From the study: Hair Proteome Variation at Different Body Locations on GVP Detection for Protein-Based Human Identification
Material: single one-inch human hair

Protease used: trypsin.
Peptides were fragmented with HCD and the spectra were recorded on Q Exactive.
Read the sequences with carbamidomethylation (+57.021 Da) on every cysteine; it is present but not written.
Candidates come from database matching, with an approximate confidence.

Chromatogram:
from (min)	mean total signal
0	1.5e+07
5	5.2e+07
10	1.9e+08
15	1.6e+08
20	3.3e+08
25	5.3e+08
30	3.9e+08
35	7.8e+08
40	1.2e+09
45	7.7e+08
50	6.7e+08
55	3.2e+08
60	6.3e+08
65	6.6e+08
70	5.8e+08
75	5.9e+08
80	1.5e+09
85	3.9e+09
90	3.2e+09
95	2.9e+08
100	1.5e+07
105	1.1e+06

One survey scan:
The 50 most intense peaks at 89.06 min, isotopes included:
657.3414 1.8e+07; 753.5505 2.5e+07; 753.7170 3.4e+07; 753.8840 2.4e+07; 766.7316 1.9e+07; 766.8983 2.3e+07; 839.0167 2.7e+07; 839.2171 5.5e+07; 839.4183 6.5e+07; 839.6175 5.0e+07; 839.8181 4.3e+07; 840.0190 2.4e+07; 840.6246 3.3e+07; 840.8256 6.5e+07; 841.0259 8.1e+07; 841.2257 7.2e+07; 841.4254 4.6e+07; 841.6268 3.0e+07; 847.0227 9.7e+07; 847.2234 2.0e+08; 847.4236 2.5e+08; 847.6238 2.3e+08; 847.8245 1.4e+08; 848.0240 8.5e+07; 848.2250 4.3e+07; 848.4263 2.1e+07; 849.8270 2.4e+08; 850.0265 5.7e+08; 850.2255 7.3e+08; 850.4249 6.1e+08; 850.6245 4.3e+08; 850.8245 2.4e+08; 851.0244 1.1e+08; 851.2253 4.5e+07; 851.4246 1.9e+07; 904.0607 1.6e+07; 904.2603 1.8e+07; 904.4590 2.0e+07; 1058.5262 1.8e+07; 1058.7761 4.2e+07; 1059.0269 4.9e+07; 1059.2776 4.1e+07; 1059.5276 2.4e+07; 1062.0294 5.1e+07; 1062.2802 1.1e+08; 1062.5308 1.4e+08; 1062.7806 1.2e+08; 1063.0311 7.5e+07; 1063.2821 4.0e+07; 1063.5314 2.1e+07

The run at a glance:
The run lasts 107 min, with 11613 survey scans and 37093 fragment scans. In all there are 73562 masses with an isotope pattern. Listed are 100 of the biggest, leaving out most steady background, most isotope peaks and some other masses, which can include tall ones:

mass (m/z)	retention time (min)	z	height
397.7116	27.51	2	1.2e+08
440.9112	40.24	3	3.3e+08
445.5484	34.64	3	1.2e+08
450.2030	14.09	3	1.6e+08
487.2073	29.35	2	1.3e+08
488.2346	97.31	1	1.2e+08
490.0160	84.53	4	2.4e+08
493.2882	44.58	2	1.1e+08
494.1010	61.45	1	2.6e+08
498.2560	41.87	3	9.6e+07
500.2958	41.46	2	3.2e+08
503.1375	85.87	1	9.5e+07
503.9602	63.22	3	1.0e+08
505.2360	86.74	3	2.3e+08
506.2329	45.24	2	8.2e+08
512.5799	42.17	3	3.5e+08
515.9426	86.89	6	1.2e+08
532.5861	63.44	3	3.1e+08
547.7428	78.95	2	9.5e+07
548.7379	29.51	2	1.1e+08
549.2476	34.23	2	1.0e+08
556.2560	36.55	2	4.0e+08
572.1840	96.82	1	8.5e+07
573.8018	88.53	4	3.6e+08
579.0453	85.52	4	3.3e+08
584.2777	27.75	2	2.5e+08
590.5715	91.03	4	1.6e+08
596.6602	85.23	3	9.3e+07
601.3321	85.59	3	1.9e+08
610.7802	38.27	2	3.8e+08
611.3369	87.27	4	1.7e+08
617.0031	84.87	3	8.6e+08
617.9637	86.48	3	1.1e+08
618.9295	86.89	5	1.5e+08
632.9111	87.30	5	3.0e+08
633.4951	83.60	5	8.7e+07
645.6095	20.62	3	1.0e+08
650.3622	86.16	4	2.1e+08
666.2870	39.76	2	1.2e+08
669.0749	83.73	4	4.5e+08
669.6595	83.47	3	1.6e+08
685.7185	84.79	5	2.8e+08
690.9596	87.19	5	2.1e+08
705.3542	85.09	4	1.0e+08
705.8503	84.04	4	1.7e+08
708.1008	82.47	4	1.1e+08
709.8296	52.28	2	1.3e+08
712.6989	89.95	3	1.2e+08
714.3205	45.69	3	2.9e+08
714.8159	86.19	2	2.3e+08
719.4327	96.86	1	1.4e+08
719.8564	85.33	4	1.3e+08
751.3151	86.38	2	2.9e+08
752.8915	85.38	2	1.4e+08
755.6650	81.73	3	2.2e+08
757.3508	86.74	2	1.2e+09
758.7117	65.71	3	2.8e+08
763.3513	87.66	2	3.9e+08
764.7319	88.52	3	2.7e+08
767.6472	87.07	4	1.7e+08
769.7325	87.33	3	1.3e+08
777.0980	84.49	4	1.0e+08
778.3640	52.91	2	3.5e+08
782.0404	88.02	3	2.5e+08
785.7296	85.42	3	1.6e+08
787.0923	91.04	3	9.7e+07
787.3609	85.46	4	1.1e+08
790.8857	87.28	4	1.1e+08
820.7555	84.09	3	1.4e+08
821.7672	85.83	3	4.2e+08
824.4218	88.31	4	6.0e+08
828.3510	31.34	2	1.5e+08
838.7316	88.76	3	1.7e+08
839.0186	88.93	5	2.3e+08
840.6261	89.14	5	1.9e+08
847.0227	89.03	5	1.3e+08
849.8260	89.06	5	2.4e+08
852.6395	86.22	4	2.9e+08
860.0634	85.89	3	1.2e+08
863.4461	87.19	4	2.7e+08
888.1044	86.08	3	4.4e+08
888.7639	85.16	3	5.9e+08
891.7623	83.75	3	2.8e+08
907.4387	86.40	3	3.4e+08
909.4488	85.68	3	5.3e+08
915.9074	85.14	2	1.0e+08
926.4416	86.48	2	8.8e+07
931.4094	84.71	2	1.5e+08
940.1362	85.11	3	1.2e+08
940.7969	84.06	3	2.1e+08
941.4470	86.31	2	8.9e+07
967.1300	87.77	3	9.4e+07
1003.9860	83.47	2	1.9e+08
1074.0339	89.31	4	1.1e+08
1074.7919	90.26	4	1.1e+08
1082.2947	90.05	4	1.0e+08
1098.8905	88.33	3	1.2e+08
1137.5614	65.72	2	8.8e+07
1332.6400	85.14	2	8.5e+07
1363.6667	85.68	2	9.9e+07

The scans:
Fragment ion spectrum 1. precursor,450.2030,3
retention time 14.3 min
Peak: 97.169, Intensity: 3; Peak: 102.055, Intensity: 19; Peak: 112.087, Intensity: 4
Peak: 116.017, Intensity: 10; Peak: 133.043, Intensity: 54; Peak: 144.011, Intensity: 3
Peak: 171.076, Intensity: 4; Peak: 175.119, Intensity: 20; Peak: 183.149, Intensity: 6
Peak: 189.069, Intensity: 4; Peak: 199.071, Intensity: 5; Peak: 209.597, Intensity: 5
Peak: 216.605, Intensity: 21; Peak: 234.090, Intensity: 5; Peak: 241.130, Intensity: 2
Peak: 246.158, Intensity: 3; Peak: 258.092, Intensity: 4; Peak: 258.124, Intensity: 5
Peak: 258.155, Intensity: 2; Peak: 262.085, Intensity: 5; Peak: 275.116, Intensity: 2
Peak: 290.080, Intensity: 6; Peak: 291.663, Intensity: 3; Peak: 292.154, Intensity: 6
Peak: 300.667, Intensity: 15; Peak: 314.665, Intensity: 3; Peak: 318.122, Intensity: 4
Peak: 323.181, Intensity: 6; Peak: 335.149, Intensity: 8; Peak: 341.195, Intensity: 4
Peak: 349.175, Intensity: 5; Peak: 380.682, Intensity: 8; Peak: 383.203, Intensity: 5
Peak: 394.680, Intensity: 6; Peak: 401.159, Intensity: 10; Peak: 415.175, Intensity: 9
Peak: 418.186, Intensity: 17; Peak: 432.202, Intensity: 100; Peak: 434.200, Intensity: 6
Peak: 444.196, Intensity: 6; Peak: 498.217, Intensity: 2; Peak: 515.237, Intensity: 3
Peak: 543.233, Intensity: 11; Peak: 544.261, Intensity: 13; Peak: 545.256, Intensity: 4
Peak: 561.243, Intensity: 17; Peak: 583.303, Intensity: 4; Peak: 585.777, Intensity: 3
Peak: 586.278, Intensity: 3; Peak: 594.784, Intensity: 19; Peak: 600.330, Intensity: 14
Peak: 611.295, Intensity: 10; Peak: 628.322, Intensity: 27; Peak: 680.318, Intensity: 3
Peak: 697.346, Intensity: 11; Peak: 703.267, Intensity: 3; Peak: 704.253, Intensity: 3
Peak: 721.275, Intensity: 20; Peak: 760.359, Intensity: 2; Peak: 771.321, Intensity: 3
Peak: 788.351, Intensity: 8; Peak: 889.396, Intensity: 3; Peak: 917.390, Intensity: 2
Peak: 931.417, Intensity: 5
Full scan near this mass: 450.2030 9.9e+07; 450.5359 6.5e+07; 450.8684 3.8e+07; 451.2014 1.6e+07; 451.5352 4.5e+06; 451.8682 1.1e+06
First choice: CTRPICEPCR (prob. 99%)
Marked peaks:
y1 +R: 175.119
y2 +C: 335.149
y3 +P: 432.202
y3++: 216.605
y4 +E: 561.243
y5 +C: 721.275
y7 +PI: 931.417
y8++ +R: 544.261
y9++ +T: 594.784
b2 +CT: 262.085
b3 +R: 418.186
b3++: 209.597
b4 +P: 515.237
b4++: 258.124
b5 +I: 628.322
b5++: 314.665
b6 +C: 788.351
b6++: 394.680
b7 +E: 917.390
y2-NH3: 318.122
y3-NH3: 415.175
y4-H2O: 543.233
y5-H2O: 703.267
y5-NH3: 704.253
y9-H2O++: 585.777
b3-NH3: 401.159
b4-NH3: 498.217
b5-NH3: 611.295
b6-NH3: 771.321
a1: 133.043
a2: 234.090
a5: 600.330
a6: 760.359
a7: 889.396
parent-H2O+++: 444.196
internal PC: 258.092
internal TR: 258.155
internal CE: 290.080
imm(E): 102.055
imm(R-NH3): 112.087
y9-H2O++ M+1: 586.278

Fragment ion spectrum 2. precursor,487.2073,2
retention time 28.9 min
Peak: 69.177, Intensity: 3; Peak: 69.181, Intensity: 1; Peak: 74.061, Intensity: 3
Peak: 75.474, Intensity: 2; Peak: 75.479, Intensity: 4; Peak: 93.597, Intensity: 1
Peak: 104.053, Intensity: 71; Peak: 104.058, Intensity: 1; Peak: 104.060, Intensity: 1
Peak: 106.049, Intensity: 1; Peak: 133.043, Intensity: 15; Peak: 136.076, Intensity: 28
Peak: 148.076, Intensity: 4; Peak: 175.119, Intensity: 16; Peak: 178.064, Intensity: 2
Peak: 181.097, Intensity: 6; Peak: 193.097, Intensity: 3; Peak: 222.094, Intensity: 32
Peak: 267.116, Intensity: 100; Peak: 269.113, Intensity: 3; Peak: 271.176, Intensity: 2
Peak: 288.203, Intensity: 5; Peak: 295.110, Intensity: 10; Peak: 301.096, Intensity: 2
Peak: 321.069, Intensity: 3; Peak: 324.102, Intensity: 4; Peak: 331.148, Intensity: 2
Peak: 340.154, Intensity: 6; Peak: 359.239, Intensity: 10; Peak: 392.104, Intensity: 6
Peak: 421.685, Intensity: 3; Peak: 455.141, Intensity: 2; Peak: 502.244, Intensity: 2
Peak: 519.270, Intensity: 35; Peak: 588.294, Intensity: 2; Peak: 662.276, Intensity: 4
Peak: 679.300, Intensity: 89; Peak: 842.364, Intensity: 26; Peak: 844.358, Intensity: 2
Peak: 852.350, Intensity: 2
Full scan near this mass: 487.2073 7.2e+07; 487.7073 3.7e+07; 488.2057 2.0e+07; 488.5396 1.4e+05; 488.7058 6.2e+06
First choice: MYCCALR (prob. 99%)
Marked peaks:
y1 +R: 175.119
y2 +L: 288.203
y3 +A: 359.239
y4 +C: 519.270
y5 +C: 679.300
y5++: 340.154
y6 +Y: 842.364
y6++: 421.685
b2 +MY: 295.110
b3 +C: 455.141
y2-NH3: 271.176
y4-NH3: 502.244
y5-NH3: 662.276
a2: 267.116
internal CC: 321.069
internal YC: 324.102
internal CCA: 392.104
imm(M): 104.053
imm(C(cam)): 133.043
imm(Y): 136.076

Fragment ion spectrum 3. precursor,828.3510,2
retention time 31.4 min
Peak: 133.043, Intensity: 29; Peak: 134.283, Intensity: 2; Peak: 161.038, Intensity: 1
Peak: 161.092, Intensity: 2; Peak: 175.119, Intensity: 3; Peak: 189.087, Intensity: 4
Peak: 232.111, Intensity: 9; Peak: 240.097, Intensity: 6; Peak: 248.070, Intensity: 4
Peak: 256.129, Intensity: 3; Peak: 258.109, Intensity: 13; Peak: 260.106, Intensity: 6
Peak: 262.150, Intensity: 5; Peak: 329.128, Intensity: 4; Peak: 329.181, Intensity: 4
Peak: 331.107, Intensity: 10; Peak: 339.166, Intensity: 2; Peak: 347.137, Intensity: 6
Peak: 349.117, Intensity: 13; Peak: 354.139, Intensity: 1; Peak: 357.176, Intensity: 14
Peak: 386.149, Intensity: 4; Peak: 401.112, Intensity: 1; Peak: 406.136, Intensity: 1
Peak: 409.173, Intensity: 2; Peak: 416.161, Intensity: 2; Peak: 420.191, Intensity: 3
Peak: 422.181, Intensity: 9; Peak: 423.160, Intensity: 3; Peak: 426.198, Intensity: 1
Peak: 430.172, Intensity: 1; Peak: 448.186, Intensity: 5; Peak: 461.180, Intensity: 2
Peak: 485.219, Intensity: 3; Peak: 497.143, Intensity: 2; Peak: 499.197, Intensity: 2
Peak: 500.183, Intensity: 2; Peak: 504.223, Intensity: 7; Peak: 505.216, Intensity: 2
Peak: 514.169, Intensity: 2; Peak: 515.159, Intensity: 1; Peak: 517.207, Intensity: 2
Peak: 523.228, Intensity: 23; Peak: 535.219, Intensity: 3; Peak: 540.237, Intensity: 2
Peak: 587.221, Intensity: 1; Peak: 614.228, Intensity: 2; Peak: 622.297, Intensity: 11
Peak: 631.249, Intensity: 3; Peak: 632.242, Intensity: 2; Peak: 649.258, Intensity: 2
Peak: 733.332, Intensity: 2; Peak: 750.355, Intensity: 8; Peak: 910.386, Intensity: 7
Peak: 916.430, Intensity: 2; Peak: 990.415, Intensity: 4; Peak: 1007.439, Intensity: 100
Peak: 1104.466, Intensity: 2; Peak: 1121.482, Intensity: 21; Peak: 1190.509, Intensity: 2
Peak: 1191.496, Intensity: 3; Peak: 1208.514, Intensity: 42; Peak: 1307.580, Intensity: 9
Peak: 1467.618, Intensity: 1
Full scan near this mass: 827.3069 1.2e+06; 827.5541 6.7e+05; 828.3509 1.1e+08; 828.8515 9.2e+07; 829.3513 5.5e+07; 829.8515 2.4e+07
First choice: TSCVSNPCQVTCSR (prob. 99%)
Marked peaks:
y1 +R: 175.119
y2 +S: 262.150
y3 +C: 422.181
y4 +T: 523.228
y5 +V: 622.297
y6 +Q: 750.355
y7 +C: 910.386
y8 +P: 1007.439
y8++: 504.223
y9 +N: 1121.482
y10 +S: 1208.514
y11 +V: 1307.580
y12 +C: 1467.618
b2 +TS: 189.087
b3 +C: 349.117
b4 +V: 448.186
b5 +S: 535.219
b6 +N: 649.258
y4-H2O: 505.216
y6-NH3: 733.332
y8-NH3: 990.415
y10-H2O: 1190.509
y10-NH3: 1191.496
b3-H2O: 331.107
b4-H2O: 430.172
b5-H2O: 517.207
b6-H2O: 631.249
a2: 161.092
a4: 420.191
internal CV-CO: 232.111
internal SC: 248.070
internal CV: 260.106
internal SCV-H2O: 329.128
internal QVT: 329.181
internal SCV: 347.137
internal PCQ: 386.149
internal CVSN: 461.180
internal PCQV: 485.219
imm(C(cam)): 133.043

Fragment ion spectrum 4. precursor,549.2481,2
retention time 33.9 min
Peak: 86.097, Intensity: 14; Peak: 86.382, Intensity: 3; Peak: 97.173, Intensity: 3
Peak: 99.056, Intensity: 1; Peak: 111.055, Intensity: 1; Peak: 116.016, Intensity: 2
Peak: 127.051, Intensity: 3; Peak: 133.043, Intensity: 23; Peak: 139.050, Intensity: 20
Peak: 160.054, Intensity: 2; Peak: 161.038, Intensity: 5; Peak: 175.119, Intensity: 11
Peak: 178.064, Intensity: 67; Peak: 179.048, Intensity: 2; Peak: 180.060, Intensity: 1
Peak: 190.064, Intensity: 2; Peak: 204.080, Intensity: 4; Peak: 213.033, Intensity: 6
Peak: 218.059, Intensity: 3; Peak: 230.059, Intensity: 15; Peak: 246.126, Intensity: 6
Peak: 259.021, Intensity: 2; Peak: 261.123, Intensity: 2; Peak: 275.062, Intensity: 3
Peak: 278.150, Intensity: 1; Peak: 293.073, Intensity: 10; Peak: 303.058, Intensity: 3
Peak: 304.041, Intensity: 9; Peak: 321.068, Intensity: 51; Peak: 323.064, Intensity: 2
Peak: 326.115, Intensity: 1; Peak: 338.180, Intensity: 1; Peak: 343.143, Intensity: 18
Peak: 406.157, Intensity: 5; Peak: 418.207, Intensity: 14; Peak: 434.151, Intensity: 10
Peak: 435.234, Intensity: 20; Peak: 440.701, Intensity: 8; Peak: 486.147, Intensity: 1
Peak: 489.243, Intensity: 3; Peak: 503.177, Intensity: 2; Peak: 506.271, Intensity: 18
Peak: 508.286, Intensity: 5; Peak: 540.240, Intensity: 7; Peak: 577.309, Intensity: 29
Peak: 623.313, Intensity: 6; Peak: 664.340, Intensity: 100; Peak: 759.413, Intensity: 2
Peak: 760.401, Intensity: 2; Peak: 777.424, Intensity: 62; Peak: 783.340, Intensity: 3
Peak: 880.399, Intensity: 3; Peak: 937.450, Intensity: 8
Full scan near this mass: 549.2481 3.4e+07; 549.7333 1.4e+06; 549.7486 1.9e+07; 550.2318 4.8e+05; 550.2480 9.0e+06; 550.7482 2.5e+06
First choice: CCISAAPYR (prob. 99%)
Marked peaks:
y1 +R: 175.119
y2 +Y: 338.180
y3 +P: 435.234
y4 +A: 506.271
y5 +A: 577.309
y6 +S: 664.340
y7 +I: 777.424
y8 +C: 937.450
b2 +CC: 321.068
b3 +I: 434.151
y3-NH3: 418.207
y4-NH3: 489.243
y7-H2O: 759.413
y7-NH3: 760.401
b2-H2O: 303.058
b4-H2O: 503.177
a1: 133.043
a2: 293.073
a3: 406.157
parent-H2O++: 540.240
internal PY: 261.123
imm(L/I): 86.097

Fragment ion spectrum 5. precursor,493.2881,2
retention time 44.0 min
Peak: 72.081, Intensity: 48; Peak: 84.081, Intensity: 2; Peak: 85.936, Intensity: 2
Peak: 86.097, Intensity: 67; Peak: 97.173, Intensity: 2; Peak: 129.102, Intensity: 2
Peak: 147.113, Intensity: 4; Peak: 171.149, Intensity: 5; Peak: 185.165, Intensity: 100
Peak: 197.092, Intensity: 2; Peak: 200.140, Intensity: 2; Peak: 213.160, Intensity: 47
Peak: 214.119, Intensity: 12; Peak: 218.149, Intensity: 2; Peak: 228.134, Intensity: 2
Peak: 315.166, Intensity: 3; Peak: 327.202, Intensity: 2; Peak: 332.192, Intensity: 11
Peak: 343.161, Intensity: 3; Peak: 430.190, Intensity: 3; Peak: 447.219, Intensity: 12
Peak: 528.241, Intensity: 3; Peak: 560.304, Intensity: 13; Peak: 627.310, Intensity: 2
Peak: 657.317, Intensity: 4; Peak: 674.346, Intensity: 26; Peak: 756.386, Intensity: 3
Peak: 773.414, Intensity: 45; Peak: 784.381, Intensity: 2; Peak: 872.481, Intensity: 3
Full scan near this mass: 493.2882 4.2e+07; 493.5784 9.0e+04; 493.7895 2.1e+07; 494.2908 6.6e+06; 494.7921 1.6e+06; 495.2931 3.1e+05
First choice: LVVNIDNAK (prob. 99%)
Marked peaks:
y1 +K: 147.113
y2 +A: 218.149
y3 +N: 332.192
y4 +D: 447.219
y5 +I: 560.304
y6 +N: 674.346
y7 +V: 773.414
y8 +V: 872.481
b2 +LV: 213.160
y1-H2O: 129.102
y2-H2O: 200.140
y3-NH3: 315.166
y4-NH3: 430.190
y6-NH3: 657.317
y7-NH3: 756.386
a2: 185.165
internal VN: 214.119
internal NI: 228.134
internal VNI: 327.202
internal NID: 343.161
imm(V): 72.081
imm(K-NH3): 84.081
imm(L/I): 86.097

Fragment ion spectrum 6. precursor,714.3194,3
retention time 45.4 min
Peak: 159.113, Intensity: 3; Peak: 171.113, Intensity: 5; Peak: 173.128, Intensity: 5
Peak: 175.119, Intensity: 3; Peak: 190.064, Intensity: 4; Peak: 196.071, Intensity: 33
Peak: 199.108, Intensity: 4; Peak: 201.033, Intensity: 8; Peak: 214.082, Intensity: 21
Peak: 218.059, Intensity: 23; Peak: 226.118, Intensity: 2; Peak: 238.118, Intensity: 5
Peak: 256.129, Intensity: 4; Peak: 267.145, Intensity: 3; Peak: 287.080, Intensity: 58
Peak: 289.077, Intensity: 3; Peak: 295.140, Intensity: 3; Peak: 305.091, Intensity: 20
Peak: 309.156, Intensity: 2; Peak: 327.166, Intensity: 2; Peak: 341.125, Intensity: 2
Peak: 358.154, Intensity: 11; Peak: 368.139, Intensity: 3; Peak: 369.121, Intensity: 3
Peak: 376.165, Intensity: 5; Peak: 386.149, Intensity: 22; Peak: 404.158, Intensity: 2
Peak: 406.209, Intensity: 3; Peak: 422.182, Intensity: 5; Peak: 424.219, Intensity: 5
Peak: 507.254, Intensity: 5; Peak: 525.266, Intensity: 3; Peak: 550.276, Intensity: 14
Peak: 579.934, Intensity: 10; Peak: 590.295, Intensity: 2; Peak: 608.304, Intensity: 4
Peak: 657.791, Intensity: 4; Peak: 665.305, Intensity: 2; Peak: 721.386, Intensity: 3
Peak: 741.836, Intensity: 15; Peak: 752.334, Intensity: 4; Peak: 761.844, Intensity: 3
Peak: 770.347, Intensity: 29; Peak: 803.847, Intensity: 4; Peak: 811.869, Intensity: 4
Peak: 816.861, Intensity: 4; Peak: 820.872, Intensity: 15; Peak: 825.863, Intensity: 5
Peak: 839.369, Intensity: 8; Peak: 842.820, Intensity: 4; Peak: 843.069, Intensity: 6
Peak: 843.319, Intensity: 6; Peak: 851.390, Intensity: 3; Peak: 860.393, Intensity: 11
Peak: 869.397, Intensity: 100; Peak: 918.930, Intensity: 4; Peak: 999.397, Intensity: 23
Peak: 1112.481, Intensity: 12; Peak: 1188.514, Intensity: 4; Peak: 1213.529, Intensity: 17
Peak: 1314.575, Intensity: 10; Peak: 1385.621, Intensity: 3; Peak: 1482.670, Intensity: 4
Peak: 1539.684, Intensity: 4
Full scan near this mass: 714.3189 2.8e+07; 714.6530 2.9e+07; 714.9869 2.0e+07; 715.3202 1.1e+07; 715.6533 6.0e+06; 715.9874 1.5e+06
First choice: GCSVPTGPATTICSSDKSCR (prob. 99%)
Marked peaks:
y1 +R: 175.119
y3 +SC: 422.182
y4 +K: 550.276
y5 +D: 665.305
y6 +S: 752.334
y7 +S: 839.369
y8 +C: 999.397
y9 +I: 1112.481
y10 +T: 1213.529
y11 +T: 1314.575
y11++: 657.791
y12 +A: 1385.621
y13 +P: 1482.670
y13++: 741.836
y14 +G: 1539.684
y14++: 770.347
y15++ +T: 820.872
y16++ +P: 869.397
y17++ +V: 918.930
b2 +GC: 218.059
b3 +S: 305.091
b4 +V: 404.158
b17++: 860.393
y15-H2O++: 811.869
b3-H2O: 287.080
b4-H2O: 386.149
a2: 190.064
a4: 376.165
internal PT-CO: 171.113
internal PT: 199.108
internal GPA: 226.118
internal PTG-H2O: 238.118
internal PTG: 256.129
internal TGPA: 327.166
internal PTGPA: 424.219
internal PTGPAT: 525.266

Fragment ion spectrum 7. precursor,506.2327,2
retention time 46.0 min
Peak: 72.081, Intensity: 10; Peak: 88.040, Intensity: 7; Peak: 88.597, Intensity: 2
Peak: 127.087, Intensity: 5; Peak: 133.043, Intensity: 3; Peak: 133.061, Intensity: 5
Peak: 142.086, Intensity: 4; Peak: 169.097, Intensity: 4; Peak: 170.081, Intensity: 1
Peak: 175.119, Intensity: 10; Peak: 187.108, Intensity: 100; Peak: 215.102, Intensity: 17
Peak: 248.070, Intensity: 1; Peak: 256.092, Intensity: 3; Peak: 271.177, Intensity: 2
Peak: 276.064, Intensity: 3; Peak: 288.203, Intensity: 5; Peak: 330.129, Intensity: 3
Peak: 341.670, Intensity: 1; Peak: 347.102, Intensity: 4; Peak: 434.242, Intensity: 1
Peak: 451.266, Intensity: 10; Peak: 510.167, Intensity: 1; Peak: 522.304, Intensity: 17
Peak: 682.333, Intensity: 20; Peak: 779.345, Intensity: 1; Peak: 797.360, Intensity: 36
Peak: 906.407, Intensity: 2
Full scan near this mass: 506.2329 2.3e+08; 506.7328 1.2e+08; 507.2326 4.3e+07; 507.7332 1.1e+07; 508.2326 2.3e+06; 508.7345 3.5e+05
First choice: DVDCAYLR (prob. 99%)
Marked peaks:
y1 +R: 175.119
y2 +L: 288.203
y3 +Y: 451.266
y4 +A: 522.304
y5 +C: 682.333
y5++: 341.670
y6 +D: 797.360
b2 +DV: 215.102
b3 +D: 330.129
y2-NH3: 271.177
y3-NH3: 434.242
y6-H2O: 779.345
a1: 88.040
a2: 187.108
internal DC-CO: 248.070
internal DC: 276.064
internal DCA: 347.102
internal DCAY: 510.167
imm(V): 72.081
imm(C(cam)): 133.043

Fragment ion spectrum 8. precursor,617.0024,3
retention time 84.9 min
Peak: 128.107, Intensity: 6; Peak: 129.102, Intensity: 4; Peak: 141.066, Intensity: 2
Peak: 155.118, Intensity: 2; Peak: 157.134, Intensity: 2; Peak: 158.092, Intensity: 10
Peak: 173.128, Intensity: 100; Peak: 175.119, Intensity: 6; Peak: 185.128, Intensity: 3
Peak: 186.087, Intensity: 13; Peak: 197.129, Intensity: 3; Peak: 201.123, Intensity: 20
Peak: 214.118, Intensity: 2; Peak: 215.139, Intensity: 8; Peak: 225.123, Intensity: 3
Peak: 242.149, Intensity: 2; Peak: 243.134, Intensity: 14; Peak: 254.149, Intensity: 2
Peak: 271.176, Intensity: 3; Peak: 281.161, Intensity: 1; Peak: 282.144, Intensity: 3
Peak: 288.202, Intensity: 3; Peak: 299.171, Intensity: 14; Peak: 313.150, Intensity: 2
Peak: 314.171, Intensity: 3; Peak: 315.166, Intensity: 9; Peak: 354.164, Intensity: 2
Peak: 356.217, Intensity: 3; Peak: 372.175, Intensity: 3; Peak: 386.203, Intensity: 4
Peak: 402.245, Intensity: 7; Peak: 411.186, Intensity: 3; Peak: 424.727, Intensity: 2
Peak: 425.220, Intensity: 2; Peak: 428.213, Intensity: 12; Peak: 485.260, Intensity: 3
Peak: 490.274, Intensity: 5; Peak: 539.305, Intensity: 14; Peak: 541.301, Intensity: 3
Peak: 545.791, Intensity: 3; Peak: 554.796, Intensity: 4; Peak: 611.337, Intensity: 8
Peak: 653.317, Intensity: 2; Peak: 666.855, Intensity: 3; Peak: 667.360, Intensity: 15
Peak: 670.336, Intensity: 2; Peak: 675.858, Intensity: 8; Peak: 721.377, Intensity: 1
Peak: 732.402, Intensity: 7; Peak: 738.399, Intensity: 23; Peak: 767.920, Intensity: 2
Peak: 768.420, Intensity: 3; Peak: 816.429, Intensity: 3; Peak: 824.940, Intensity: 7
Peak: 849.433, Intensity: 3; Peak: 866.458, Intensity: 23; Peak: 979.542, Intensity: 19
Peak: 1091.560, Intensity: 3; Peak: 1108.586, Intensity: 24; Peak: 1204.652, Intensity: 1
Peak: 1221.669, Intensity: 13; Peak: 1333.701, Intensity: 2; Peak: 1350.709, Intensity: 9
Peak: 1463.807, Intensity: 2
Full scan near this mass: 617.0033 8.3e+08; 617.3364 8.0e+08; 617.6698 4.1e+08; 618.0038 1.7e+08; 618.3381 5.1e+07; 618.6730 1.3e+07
First choice: TVNALEIELQAQHNLR (prob. 99%)
Marked peaks:
y1 +R: 175.119
y2 +L: 288.202
y3 +N: 402.245
y4 +H: 539.305
y5 +Q: 667.360
y6 +A: 738.399
y7 +Q: 866.458
y8 +L: 979.542
y8++: 490.274
y9 +E: 1108.586
y9++: 554.796
y10 +I: 1221.669
y10++: 611.337
y11 +E: 1350.709
y11++: 675.858
y12 +L: 1463.807
y12++: 732.402
y13++ +A: 767.920
y14++ +N: 824.940
b2 +TV: 201.123
b3 +N: 315.166
b4 +A: 386.203
y1-NH3: 158.092
y2-NH3: 271.176
y6-NH3: 721.377
y7-NH3: 849.433
y7-NH3++: 425.220
y9-NH3: 1091.560
y9-H2O++: 545.791
y10-NH3: 1204.652
y11-H2O++: 666.855
y14-NH3++: 816.429
a2: 173.128
internal AL-CO: 157.134
internal AL: 185.128
internal NA: 186.087
internal VN: 214.118
internal LE-CO: 215.139
internal LE-H2O: 225.123
internal LQ: 242.149
internal LE: 243.134
internal NAL: 299.171
internal ALE: 314.171
internal EIE-H2O: 354.164
internal LEI: 356.217
internal EIE: 372.175
internal NALE: 428.213
internal LEIE: 485.260
y13++ M+1: 768.420

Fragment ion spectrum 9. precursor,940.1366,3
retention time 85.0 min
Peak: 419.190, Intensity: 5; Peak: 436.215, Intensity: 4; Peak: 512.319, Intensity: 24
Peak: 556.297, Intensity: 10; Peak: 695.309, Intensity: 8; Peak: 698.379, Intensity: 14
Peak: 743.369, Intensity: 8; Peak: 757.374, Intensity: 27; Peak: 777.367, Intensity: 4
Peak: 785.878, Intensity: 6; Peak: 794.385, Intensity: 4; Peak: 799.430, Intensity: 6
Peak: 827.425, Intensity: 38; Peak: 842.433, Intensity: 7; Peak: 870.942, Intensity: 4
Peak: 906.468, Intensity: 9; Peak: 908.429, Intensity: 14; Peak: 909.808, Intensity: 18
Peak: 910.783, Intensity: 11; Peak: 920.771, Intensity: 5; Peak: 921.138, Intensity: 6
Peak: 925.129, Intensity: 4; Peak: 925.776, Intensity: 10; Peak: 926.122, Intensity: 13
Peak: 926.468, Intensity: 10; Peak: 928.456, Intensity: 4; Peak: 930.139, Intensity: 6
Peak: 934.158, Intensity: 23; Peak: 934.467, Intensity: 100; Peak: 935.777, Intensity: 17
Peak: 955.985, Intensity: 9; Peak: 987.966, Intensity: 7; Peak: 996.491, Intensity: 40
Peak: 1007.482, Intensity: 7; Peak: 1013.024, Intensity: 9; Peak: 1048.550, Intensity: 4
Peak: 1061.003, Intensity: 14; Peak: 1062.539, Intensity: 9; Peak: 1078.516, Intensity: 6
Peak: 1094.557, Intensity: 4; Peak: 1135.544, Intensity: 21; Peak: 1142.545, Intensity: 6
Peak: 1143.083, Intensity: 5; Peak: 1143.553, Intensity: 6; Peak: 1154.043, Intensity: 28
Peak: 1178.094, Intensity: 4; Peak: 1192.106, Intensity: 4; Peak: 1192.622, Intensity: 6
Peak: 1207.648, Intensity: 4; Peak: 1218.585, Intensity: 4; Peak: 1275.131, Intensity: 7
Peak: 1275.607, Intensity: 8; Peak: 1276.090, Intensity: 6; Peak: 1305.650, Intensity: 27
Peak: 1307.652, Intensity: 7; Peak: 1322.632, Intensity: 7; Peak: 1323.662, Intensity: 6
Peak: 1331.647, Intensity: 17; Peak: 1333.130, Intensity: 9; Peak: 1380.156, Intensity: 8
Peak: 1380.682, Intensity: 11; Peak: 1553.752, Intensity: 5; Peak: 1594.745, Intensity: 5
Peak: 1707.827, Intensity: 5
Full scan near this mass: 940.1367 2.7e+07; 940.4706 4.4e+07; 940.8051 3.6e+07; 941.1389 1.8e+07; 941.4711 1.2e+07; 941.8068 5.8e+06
First choice: RLLEGEEQRLCEGIGAVNVCVSSSR (prob. 99%)
Marked peaks:
y4: 436.215
y6 +CV: 695.309
y7 +V: 794.385
y8 +N: 908.429
y9 +V: 1007.482
y10 +A: 1078.516
y11 +G: 1135.544
y13 +GI: 1305.650
y15 +CE: 1594.745
y16 +L: 1707.827
y18++ +QR: 996.491
y19++ +E: 1061.003
y21++ +GE: 1154.043
y22++ +E: 1218.585
y23++ +L: 1275.131
y24++ +L: 1331.647
b4: 512.319
b6 +GE: 698.379
b7 +E: 827.425
b9++ +QR: 556.297
b12++ +LCE: 757.374
b13++ +G: 785.878
b14++ +I: 842.433
b15++ +G: 870.942
b16++ +A: 906.468
b17++ +V: 955.985
b18++ +N: 1013.024
b19++ +V: 1062.539
b20++ +C: 1142.545
b21++ +V: 1192.106
b24++ +SSS: 1322.632
y4-NH3: 419.190
y7-NH3: 777.367
y18-NH3++: 987.966
b9-NH3: 1094.557
b10-NH3: 1207.648
b13-NH3: 1553.752
a7: 799.430
parent-NH3+++: 934.467

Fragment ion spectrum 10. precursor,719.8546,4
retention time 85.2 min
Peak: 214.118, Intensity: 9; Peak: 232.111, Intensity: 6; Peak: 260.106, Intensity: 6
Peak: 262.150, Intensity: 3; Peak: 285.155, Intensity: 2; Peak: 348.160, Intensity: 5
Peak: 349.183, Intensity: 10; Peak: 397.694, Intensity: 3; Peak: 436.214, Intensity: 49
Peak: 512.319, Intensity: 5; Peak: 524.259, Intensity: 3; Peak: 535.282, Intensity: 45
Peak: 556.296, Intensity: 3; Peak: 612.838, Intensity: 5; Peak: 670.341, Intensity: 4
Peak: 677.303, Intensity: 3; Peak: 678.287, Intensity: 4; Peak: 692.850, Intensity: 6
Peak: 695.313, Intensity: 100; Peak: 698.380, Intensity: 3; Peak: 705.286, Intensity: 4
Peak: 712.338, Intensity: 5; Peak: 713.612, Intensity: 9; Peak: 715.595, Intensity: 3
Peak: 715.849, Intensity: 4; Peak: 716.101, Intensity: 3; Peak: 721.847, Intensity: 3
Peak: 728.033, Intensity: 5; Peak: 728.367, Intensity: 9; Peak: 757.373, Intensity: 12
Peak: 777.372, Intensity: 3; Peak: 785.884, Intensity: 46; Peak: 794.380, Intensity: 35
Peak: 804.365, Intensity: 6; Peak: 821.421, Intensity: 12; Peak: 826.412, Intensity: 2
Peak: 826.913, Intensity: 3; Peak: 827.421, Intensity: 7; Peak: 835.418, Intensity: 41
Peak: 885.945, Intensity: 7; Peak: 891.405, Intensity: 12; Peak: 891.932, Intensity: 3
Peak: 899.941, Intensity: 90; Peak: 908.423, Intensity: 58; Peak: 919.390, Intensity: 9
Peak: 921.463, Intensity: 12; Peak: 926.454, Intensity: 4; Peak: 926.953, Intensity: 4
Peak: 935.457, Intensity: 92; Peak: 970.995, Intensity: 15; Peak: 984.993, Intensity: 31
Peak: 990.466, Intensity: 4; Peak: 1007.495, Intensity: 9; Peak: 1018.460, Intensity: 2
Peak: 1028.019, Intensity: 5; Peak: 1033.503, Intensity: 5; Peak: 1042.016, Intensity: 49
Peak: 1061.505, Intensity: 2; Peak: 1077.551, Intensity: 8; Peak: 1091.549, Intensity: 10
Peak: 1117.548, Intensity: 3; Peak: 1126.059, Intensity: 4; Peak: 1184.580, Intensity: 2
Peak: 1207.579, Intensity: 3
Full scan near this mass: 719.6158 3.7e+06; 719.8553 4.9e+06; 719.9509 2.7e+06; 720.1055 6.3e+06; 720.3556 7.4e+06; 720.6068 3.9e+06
First choice: RLLEGEEQRLCEGVEAVNVCVSSSR (prob. 99%)
Marked peaks:
y2 +SR: 262.150
y3 +S: 349.183
y4 +S: 436.214
y5 +V: 535.282
y6 +C: 695.313
y6++: 348.160
y7 +V: 794.380
y7++: 397.694
y8 +N: 908.423
y9 +V: 1007.495
y11 +EA: 1207.579
b4: 512.319
b6 +GE: 698.380
b7 +E: 827.421
b9++ +QR: 556.296
b10++ +L: 612.838
b11++ +C: 692.850
b12++ +E: 757.373
b13++ +G: 785.884
b13+++: 524.259
b14++ +V: 835.418
b15++ +E: 899.941
b16++ +A: 935.457
b17++ +V: 984.993
b18++ +N: 1042.016
b19++ +V: 1091.549
b19+++: 728.033
y6-H2O: 677.303
y6-NH3: 678.287
y8-NH3: 891.405
y9-NH3: 990.466
y10-NH3: 1061.505
b13-NH3++: 777.372
b14-H2O++: 826.412
b14-NH3++: 826.913
b16-H2O++: 926.454
b16-NH3++: 926.953
b18-NH3++: 1033.503
parent-NH3++++: 715.595
internal VN: 214.118
internal VC-CO: 232.111
internal VC: 260.106
internal AVN: 285.155
parent-NH3++++ M+1: 715.849
parent-NH3++++ M+2: 716.101
b19+++ M+1: 728.367

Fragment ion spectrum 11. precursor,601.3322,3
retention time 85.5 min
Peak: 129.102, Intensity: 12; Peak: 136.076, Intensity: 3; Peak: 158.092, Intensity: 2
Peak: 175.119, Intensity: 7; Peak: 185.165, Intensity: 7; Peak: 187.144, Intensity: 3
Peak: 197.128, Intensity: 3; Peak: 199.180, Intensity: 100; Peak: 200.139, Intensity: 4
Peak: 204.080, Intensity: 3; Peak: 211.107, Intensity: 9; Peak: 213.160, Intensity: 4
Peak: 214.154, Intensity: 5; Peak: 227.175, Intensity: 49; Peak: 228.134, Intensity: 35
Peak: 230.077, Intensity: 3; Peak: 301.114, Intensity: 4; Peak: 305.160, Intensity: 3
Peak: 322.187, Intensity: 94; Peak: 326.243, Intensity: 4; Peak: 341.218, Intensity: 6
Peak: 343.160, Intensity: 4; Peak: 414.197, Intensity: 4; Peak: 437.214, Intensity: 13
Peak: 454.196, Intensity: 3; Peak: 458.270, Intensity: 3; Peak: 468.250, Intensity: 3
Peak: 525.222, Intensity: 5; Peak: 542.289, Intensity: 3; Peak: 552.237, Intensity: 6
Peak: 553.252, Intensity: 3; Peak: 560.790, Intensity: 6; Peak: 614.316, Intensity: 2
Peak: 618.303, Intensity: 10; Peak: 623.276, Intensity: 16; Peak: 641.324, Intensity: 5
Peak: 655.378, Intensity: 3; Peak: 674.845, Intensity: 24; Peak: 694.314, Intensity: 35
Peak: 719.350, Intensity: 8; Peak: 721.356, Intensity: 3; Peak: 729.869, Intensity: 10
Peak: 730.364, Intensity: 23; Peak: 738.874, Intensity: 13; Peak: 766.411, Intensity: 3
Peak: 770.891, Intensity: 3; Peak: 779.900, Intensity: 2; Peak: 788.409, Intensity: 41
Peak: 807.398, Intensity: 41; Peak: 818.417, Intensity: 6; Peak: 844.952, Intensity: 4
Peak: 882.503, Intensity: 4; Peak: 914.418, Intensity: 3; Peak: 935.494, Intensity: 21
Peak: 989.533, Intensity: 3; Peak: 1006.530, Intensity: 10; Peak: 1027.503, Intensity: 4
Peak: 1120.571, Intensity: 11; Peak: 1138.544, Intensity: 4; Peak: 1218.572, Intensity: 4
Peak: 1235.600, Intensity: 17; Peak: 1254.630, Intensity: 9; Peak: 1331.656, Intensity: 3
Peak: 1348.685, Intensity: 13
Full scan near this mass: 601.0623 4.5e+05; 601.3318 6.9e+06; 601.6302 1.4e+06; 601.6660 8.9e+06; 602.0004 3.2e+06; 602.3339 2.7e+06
First choice: LIVQIDNAKLAADDFR (prob. 99%)
Marked peaks:
y1 +R: 175.119
y2 +F: 322.187
y3 +D: 437.214
y4 +D: 552.237
y5 +A: 623.276
y6 +A: 694.314
y7 +L: 807.398
y8 +K: 935.494
y8++: 468.250
y9 +A: 1006.530
y10 +N: 1120.571
y10++: 560.790
y11 +D: 1235.600
y11++: 618.303
y12 +I: 1348.685
y12++: 674.845
y13++ +Q: 738.874
y14++ +V: 788.409
y15++ +I: 844.952
b2 +LI: 227.175
b3 +V: 326.243
y1-NH3: 158.092
y2-NH3: 305.160
y11-NH3: 1218.572
y12-NH3: 1331.656
y13-H2O++: 729.869
y13-NH3++: 730.364
y14-NH3++: 779.900
a2: 199.180
internal IV-CO: 185.165
internal AK: 200.139
internal IV: 213.160
internal VQ: 228.134
internal DN: 230.077
internal DNA: 301.114
internal IVQ: 341.218
internal IDN: 343.160
internal IDNA: 414.197

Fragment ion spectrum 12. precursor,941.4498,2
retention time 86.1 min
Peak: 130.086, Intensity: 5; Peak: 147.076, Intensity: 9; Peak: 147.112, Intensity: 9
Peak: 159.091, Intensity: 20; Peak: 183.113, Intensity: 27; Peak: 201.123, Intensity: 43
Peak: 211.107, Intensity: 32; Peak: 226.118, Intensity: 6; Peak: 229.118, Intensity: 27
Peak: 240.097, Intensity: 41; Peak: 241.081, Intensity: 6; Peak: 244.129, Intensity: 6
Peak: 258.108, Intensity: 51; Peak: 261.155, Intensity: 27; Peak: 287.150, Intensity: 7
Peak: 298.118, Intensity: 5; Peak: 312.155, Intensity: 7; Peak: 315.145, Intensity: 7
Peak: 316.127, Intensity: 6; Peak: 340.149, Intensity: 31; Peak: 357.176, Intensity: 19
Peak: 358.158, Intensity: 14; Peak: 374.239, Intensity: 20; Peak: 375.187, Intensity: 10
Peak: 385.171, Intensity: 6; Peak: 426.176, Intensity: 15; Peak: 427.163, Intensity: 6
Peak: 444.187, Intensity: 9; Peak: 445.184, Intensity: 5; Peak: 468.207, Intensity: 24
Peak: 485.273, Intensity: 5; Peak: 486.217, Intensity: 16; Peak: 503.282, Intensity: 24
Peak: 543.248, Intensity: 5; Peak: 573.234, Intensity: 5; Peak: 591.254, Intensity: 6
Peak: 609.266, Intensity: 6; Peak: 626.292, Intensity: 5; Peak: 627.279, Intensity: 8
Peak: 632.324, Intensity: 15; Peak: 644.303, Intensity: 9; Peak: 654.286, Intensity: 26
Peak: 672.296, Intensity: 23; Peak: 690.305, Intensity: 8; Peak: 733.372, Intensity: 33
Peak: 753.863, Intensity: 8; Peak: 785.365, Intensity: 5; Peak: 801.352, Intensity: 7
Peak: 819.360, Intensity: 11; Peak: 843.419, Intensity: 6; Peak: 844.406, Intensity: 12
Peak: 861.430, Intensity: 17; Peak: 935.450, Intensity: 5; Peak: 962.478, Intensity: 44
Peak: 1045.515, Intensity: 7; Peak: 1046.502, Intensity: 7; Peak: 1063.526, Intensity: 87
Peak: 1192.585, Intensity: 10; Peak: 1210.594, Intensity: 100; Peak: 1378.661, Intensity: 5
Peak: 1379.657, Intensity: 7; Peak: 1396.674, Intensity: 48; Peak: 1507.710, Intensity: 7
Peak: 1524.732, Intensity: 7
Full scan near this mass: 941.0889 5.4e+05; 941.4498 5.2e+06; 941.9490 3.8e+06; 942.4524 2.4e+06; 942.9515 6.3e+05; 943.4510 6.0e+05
First choice: EVEQWFTTQTEELNK (prob. 99%)
Marked peaks:
y1 +K: 147.112
y2 +N: 261.155
y3 +L: 374.239
y4 +E: 503.282
y5 +E: 632.324
y6 +T: 733.372
y7 +Q: 861.430
y8 +T: 962.478
y9 +T: 1063.526
y10 +F: 1210.594
y11 +W: 1396.674
y12 +Q: 1524.732
b2 +EV: 229.118
b3 +E: 358.158
b4 +Q: 486.217
b5 +W: 672.296
b6 +F: 819.360
y1-NH3: 130.086
y2-NH3: 244.129
y4-H2O: 485.273
y7-H2O: 843.419
y7-NH3: 844.406
y9-H2O: 1045.515
y9-NH3: 1046.502
y10-H2O: 1192.585
y11-H2O: 1378.661
y11-NH3: 1379.657
y12-NH3: 1507.710
y12-H2O++: 753.863
b2-H2O: 211.107
b3-H2O: 340.149
b4-H2O: 468.207
b5-H2O: 654.286
b6-H2O: 801.352
a2: 201.123
a5: 644.303
internal EQ-H2O: 240.097
internal EQ: 258.108
internal QW-CO: 287.150
internal QW: 315.145
internal VEQ: 357.176
internal EQW-H2O: 426.176
internal EQW: 444.187
internal EQWF: 591.254
imm(W): 159.091

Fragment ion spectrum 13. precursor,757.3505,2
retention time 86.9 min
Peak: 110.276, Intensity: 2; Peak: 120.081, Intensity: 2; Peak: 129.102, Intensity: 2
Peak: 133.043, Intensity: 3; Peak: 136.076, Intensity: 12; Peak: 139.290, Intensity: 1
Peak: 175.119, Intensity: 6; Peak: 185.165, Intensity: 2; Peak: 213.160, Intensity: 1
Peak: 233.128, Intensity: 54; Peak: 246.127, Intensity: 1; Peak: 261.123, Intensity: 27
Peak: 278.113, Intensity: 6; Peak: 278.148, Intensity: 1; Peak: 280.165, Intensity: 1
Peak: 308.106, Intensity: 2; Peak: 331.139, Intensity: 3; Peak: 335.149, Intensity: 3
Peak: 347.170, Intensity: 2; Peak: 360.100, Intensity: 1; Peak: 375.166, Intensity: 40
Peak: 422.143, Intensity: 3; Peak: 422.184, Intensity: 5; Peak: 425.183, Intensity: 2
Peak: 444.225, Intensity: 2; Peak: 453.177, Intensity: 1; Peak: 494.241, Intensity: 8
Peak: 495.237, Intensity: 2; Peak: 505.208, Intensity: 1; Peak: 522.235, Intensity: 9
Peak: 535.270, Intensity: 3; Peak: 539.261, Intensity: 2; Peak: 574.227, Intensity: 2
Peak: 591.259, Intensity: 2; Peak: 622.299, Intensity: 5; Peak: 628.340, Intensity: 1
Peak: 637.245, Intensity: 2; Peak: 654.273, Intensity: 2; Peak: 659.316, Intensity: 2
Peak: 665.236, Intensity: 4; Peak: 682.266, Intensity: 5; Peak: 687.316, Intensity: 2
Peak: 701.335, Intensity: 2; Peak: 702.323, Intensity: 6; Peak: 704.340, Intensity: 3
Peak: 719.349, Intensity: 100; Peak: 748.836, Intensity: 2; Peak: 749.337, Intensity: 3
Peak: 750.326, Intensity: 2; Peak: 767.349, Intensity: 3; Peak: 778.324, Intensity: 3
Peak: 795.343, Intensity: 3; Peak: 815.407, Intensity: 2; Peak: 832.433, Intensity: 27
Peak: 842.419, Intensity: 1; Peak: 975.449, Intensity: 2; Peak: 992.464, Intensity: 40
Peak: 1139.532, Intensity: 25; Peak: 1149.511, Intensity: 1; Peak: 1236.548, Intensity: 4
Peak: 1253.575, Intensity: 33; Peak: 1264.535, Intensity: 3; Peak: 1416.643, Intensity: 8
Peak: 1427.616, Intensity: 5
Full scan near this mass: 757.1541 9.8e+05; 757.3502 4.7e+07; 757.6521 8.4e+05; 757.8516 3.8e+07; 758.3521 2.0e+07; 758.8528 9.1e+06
First choice: PYNFCLPSLSCR (prob. 99%)
Marked peaks:
y1 +R: 175.119
y2 +C: 335.149
y3 +S: 422.184
y4 +L: 535.270
y5 +S: 622.299
y6 +P: 719.349
y7 +L: 832.433
y8 +C: 992.464
y9 +F: 1139.532
y10 +N: 1253.575
y11 +Y: 1416.643
b2 +PY: 261.123
b3 +N: 375.166
b4 +F: 522.235
b5 +C: 682.266
b6 +L: 795.343
y6-H2O: 701.335
y6-NH3: 702.323
y7-NH3: 815.407
y10-NH3: 1236.548
b4-NH3: 505.208
b5-NH3: 665.236
b6-NH3: 778.324
a2: 233.128
a3: 347.170
a4: 494.241
a5: 654.273
a6: 767.349
parent-NH3++: 748.836
internal YN: 278.113
internal FC: 308.106
internal YNF: 425.183
imm(F): 120.081
imm(C(cam)): 133.043
imm(Y): 136.076
parent-NH3++ M+1: 749.337

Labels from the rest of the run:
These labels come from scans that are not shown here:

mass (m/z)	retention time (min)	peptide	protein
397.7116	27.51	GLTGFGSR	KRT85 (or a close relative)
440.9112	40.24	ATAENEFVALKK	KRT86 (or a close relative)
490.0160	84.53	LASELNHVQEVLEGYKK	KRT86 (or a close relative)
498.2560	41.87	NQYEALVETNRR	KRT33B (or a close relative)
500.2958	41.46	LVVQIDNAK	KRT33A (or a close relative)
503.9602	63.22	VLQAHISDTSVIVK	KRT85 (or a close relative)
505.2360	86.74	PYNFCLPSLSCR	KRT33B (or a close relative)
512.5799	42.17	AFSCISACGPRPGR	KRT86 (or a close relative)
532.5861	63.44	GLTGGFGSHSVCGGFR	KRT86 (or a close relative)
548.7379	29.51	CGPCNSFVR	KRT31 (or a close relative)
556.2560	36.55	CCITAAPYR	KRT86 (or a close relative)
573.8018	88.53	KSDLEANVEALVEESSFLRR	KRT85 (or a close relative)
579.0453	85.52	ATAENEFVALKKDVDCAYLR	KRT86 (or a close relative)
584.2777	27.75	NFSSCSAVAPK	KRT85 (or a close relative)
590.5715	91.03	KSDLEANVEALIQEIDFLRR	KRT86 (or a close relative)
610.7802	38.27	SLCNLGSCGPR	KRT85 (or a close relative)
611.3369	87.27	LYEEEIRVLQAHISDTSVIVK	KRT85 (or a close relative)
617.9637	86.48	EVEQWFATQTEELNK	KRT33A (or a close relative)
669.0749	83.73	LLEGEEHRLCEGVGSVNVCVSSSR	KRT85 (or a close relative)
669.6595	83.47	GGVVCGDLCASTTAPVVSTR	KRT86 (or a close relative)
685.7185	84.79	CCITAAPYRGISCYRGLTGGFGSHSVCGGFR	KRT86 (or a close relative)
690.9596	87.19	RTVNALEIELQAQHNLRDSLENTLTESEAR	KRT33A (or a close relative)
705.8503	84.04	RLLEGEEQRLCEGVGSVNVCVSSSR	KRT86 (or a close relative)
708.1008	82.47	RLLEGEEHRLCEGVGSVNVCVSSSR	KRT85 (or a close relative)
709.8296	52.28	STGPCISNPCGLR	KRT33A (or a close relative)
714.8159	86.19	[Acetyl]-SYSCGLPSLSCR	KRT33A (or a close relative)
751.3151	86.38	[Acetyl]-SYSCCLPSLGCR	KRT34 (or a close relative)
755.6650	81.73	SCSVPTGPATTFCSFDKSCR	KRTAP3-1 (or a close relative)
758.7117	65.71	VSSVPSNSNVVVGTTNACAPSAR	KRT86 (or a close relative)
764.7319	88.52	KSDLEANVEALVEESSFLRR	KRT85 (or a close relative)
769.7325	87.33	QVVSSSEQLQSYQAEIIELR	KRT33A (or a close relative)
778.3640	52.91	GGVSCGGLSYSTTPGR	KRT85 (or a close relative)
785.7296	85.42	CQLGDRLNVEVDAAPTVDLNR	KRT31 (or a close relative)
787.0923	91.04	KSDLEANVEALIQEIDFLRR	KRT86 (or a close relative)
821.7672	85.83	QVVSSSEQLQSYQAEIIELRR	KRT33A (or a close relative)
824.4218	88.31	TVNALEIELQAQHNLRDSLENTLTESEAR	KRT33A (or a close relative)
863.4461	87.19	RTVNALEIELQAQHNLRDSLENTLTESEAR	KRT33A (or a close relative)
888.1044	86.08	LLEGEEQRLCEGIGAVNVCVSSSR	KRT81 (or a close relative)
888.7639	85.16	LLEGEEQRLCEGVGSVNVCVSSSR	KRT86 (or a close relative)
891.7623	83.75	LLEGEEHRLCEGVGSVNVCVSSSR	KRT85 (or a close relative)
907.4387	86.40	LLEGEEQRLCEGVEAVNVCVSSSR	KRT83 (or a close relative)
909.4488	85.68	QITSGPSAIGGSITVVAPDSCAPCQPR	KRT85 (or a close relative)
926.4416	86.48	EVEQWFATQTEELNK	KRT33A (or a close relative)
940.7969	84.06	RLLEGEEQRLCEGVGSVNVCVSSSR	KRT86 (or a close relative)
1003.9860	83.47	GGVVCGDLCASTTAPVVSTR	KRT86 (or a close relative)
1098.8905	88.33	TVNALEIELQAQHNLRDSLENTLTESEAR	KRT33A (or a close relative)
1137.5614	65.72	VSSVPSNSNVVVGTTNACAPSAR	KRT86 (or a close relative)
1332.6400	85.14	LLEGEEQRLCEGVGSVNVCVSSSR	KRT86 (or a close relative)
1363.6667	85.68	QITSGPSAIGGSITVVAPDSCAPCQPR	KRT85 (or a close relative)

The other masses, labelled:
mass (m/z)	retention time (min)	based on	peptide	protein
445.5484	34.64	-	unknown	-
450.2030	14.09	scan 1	CTRPICEPCR	KRTAP2-1 (or a close relative)
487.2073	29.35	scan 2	MYCCALR	KRTAP3-1 (or a close relative)
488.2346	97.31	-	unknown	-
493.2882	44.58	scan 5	LVVNIDNAK	KRT34 (or a close relative)
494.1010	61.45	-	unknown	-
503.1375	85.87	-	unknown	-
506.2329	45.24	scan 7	DVDCAYLR	KRT86 (or a close relative)
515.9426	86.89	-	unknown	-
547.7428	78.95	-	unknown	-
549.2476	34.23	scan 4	CCISAAPYR	KRT85 (or a close relative)
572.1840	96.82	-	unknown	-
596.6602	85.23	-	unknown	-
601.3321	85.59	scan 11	LIVQIDNAKLAADDFR	KRT38 (or a close relative)
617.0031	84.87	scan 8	TVNALEIELQAQHNLR	KRT33A (or a close relative)
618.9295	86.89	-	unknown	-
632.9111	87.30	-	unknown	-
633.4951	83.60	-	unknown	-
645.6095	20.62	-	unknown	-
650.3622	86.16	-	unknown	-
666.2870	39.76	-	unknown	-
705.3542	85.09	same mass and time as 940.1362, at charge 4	RLLEGEEQRLCEGIGAVNVCVSSSR	KRT81 (or a close relative)
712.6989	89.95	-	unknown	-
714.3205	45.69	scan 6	GCSVPTGPATTICSSDKSCR	KRTAP3-3 (or a close relative)
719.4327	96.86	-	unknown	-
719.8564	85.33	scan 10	RLLEGEEQRLCEGVEAVNVCVSSSR	KRT83 (or a close relative)
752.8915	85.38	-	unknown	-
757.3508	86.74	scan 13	PYNFCLPSLSCR	KRT33B (or a close relative)
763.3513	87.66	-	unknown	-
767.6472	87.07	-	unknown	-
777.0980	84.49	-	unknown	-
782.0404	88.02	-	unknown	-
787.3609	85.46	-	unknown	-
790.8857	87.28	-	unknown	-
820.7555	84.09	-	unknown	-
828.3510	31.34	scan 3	TSCVSNPCQVTCSR	KRTAP11-1 (or a close relative)
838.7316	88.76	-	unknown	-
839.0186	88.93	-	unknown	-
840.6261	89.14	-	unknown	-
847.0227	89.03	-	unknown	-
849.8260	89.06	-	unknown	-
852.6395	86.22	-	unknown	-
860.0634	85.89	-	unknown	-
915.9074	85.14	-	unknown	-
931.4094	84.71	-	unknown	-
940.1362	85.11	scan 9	RLLEGEEQRLCEGIGAVNVCVSSSR	KRT81 (or a close relative)
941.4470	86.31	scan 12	EVEQWFTTQTEELNK	KRT31 (or a close relative)
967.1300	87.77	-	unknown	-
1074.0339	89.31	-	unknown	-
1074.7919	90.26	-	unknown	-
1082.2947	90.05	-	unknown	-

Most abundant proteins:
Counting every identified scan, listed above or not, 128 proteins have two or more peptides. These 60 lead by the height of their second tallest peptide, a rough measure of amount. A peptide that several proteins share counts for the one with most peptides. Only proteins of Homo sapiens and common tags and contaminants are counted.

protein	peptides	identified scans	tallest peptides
Keratin, type II cuticular Hb6 (KRT86, O43790)	146	816	8.2e+08 5.9e+08 4.9e+08
Keratin, type I cuticular Ha3-I (KRT33A, O76009)	97	408	8.6e+08 5.0e+08 4.2e+08
Keratin, type II cuticular Hb5 (KRT85, P78386)	64	311	5.3e+08 4.5e+08 3.8e+08
Keratin, type II cuticular Hb3 (KRT83, P78385)	12	69	3.4e+08 1.3e+08 2.9e+07
Keratin-associated protein 3-1 (KRTAP3-1, Q9BYR8)	7	65	2.2e+08 1.3e+08 3.4e+06
Keratin, type II cuticular Hb1 (KRT81, Q14533)	8	57	4.4e+08 1.2e+08 6.5e+07
Keratin, type I cuticular Ha4 (KRT34, O76011)	27	84	2.9e+08 1.1e+08 6.7e+07
Keratin, type I cuticular Ha1 (KRT31, Q15323)	21	75	1.6e+08 1.1e+08 8.9e+07
Keratin, type I cuticular Ha3-II (KRT33B, Q14525)	30	142	1.2e+09 9.6e+07 5.3e+07
Keratin, type I cuticular Ha8 (KRT38, O76015)	33	125	1.9e+08 8.0e+07 5.5e+07
Keratin-associated protein 11-1 (KRTAP11-1, Q8IUC1)	9	90	1.5e+08 6.2e+07 5.3e+07
Keratin-associated protein 9-3 (KRTAP9-3, Q9BYQ3)	14	113	5.6e+07 3.3e+07 5.6e+06
Keratin, type I cuticular Ha5 (KRT35, Q92764)	25	96	4.4e+07 2.4e+07 1.6e+07
Keratin-associated protein 4-9 (KRTAP4-9, Q9BYQ8)	42	116	5.0e+07 2.2e+07 9.9e+06
Keratin-associated protein 4-4 (KRTAP4-4, Q9BYR3)	26	79	5.2e+07 2.0e+07 3.6e+06
Keratin-associated protein 2-1 (KRTAP2-1, Q9BYU5) (or a close relative)	14	48	1.6e+08 2.0e+07 1.5e+07
Keratin-associated protein 8-1 (KRTAP8-1, Q8IUC2)	2	3	7.8e+07 1.9e+07
Keratin, type II cuticular Hb2 (KRT82, Q9NSB4)	23	47	1.7e+07 1.7e+07 7.6e+06
Serine protease 1 (PRSS1, P00760, Bos taurus), a common contaminant	12	34	4.6e+07 1.7e+07 1.1e+07
Keratin-associated protein 3-3 (KRTAP3-3, Q9BYR6)	11	59	2.9e+08 1.6e+07 1.1e+07
Keratin-associated protein 4-3 (KRTAP4-3, Q9BYR4)	19	55	2.6e+07 1.6e+07 5.4e+06
Keratin-associated protein 13-2 (KRTAP13-2, Q52LG2)	3	13	1.7e+07 1.6e+07 1.6e+06
Keratin-associated protein 4-6 (KRTAP4-6, Q9BYQ5)	20	55	8.5e+07 1.0e+07 9.5e+06
Junction plakoglobin (JUP, P14923)	10	20	9.1e+06 9.1e+06 4.5e+06
Keratin-associated protein 13-1 (KRTAP13-1, Q8IUC0)	7	31	2.2e+07 9.0e+06 7.0e+06
Keratin, type I cuticular Ha2 (KRT32, Q14532)	18	61	3.8e+07 7.7e+06 7.4e+06
Keratin, type I cytoskeletal 39 (KRT39, Q6A163)	14	71	1.1e+07 6.9e+06 3.6e+06
Histone H2A type 1-B/E (H2AC4, P04908) (or a close relative)	4	5	1.0e+07 6.9e+06 1.9e+06
Keratin, type II cytoskeletal 75 (KRT75, O95678)	3	20	3.7e+07 6.7e+06 1.3e+06
Desmoglein-4 (DSG4, Q86SJ6)	17	45	9.1e+06 6.3e+06 6.1e+06
Keratin-associated protein 4-2 (KRTAP4-2, Q9BYR5)	14	26	1.5e+07 6.3e+06 3.4e+06
Fatty acid-binding protein, adipocyte (FABP4, P15090)	5	9	8.5e+06 6.2e+06 8.6e+05
Methanethiol oxidase (SELENBP1, Q13228)	11	17	6.4e+06 5.6e+06 4.7e+06
Heat shock protein beta-1 (HSPB1, P04792)	6	14	7.4e+06 5.6e+06 1.1e+06
Desmoplakin (DSP, P15924)	49	100	6.2e+06 5.4e+06 5.2e+06
Peptidyl-prolyl cis-trans isomerase A (PPIA, P62937)	4	8	8.3e+06 5.3e+06 5.0e+06
Keratin-associated protein 19-5 (KRTAP19-5, Q3LI72)	2	2	2.6e+07 5.3e+06
14-3-3 protein sigma (SFN, P31947)	8	12	5.7e+06 5.0e+06 2.5e+06
Keratin-associated protein 4-11 (KRTAP4-11, Q9BYQ6)	15	51	1.5e+07 4.8e+06 3.5e+06
V-set and immunoglobulin domain-containing protein 8 (VSIG8, P0DPA2)	9	45	5.5e+06 4.8e+06 3.7e+06
Actin, cytoplasmic 2 (ACTG1, P63261) (or a close relative)	7	15	6.4e+06 4.4e+06 2.1e+06
Galectin-7 (LGALS7, P47929)	10	26	4.4e+07 4.3e+06 3.5e+06
Keratin-associated protein 4-8 (KRTAP4-8, Q9BYQ9)	9	18	3.2e+07 4.1e+06 3.3e+06
Histone H2B type 1-D (H2BC5, P58876) (or a close relative)	4	9	1.9e+07 3.9e+06 3.8e+05
Keratin, type I cuticular Ha7 (KRT37, O76014)	5	28	1.7e+07 3.7e+06 2.0e+06
Keratin-associated protein 10-11 (KRTAP10-11, P60412)	7	12	4.3e+06 3.6e+06 1.7e+06
ATP synthase F(1) complex subunit beta, mitochondrial (ATP5F1B, P06576)	5	6	3.8e+06 3.3e+06 2.1e+06
Keratin, type II cytoskeletal 7 (KRT7, P08729) (or a close relative)	3	13	5.0e+06 3.2e+06 7.6e+05
Keratin-associated protein 1-1 (KRTAP1-1, Q07627) (or a close relative)	2	9	6.9e+06 3.2e+06
Histone H3.1 (H3C1, P68431)	5	8	4.2e+06 3.1e+06 1.1e+06
Alpha-crystallin B chain (CRYAB, P02511)	6	7	5.0e+06 2.8e+06 1.7e+06
Keratin-associated protein 10-12 (KRTAP10-12, P60413)	3	7	4.1e+06 2.8e+06 0
Heat shock-related 70 kDa protein 2 (HSPA2, P54652)	6	13	4.1e+06 2.7e+06 1.7e+06
Dual specificity protein phosphatase 14 (DUSP14, O95147)	5	8	1.8e+07 2.6e+06 1.4e+06
Annexin A2 (ANXA2, P07355)	6	12	2.8e+06 2.5e+06 1.4e+06
Tubulin beta-4B chain (TUBB4B, P68371)	6	7	3.6e+06 2.5e+06 1.9e+06
Galectin-3 (LGALS3, P17931)	4	11	4.2e+06 2.3e+06 2.1e+06
Ubiquitin-ribosomal protein eL40 fusion protein (UBA52, P62987) (or a close relative)	4	6	2.8e+06 2.2e+06 5.0e+05
Peroxiredoxin-6 (PRDX6, P30041)	5	5	3.6e+06 2.2e+06 2.1e+06
Keratin-associated protein 10-6 (KRTAP10-6, P60371)	2	4	9.4e+06 1.9e+06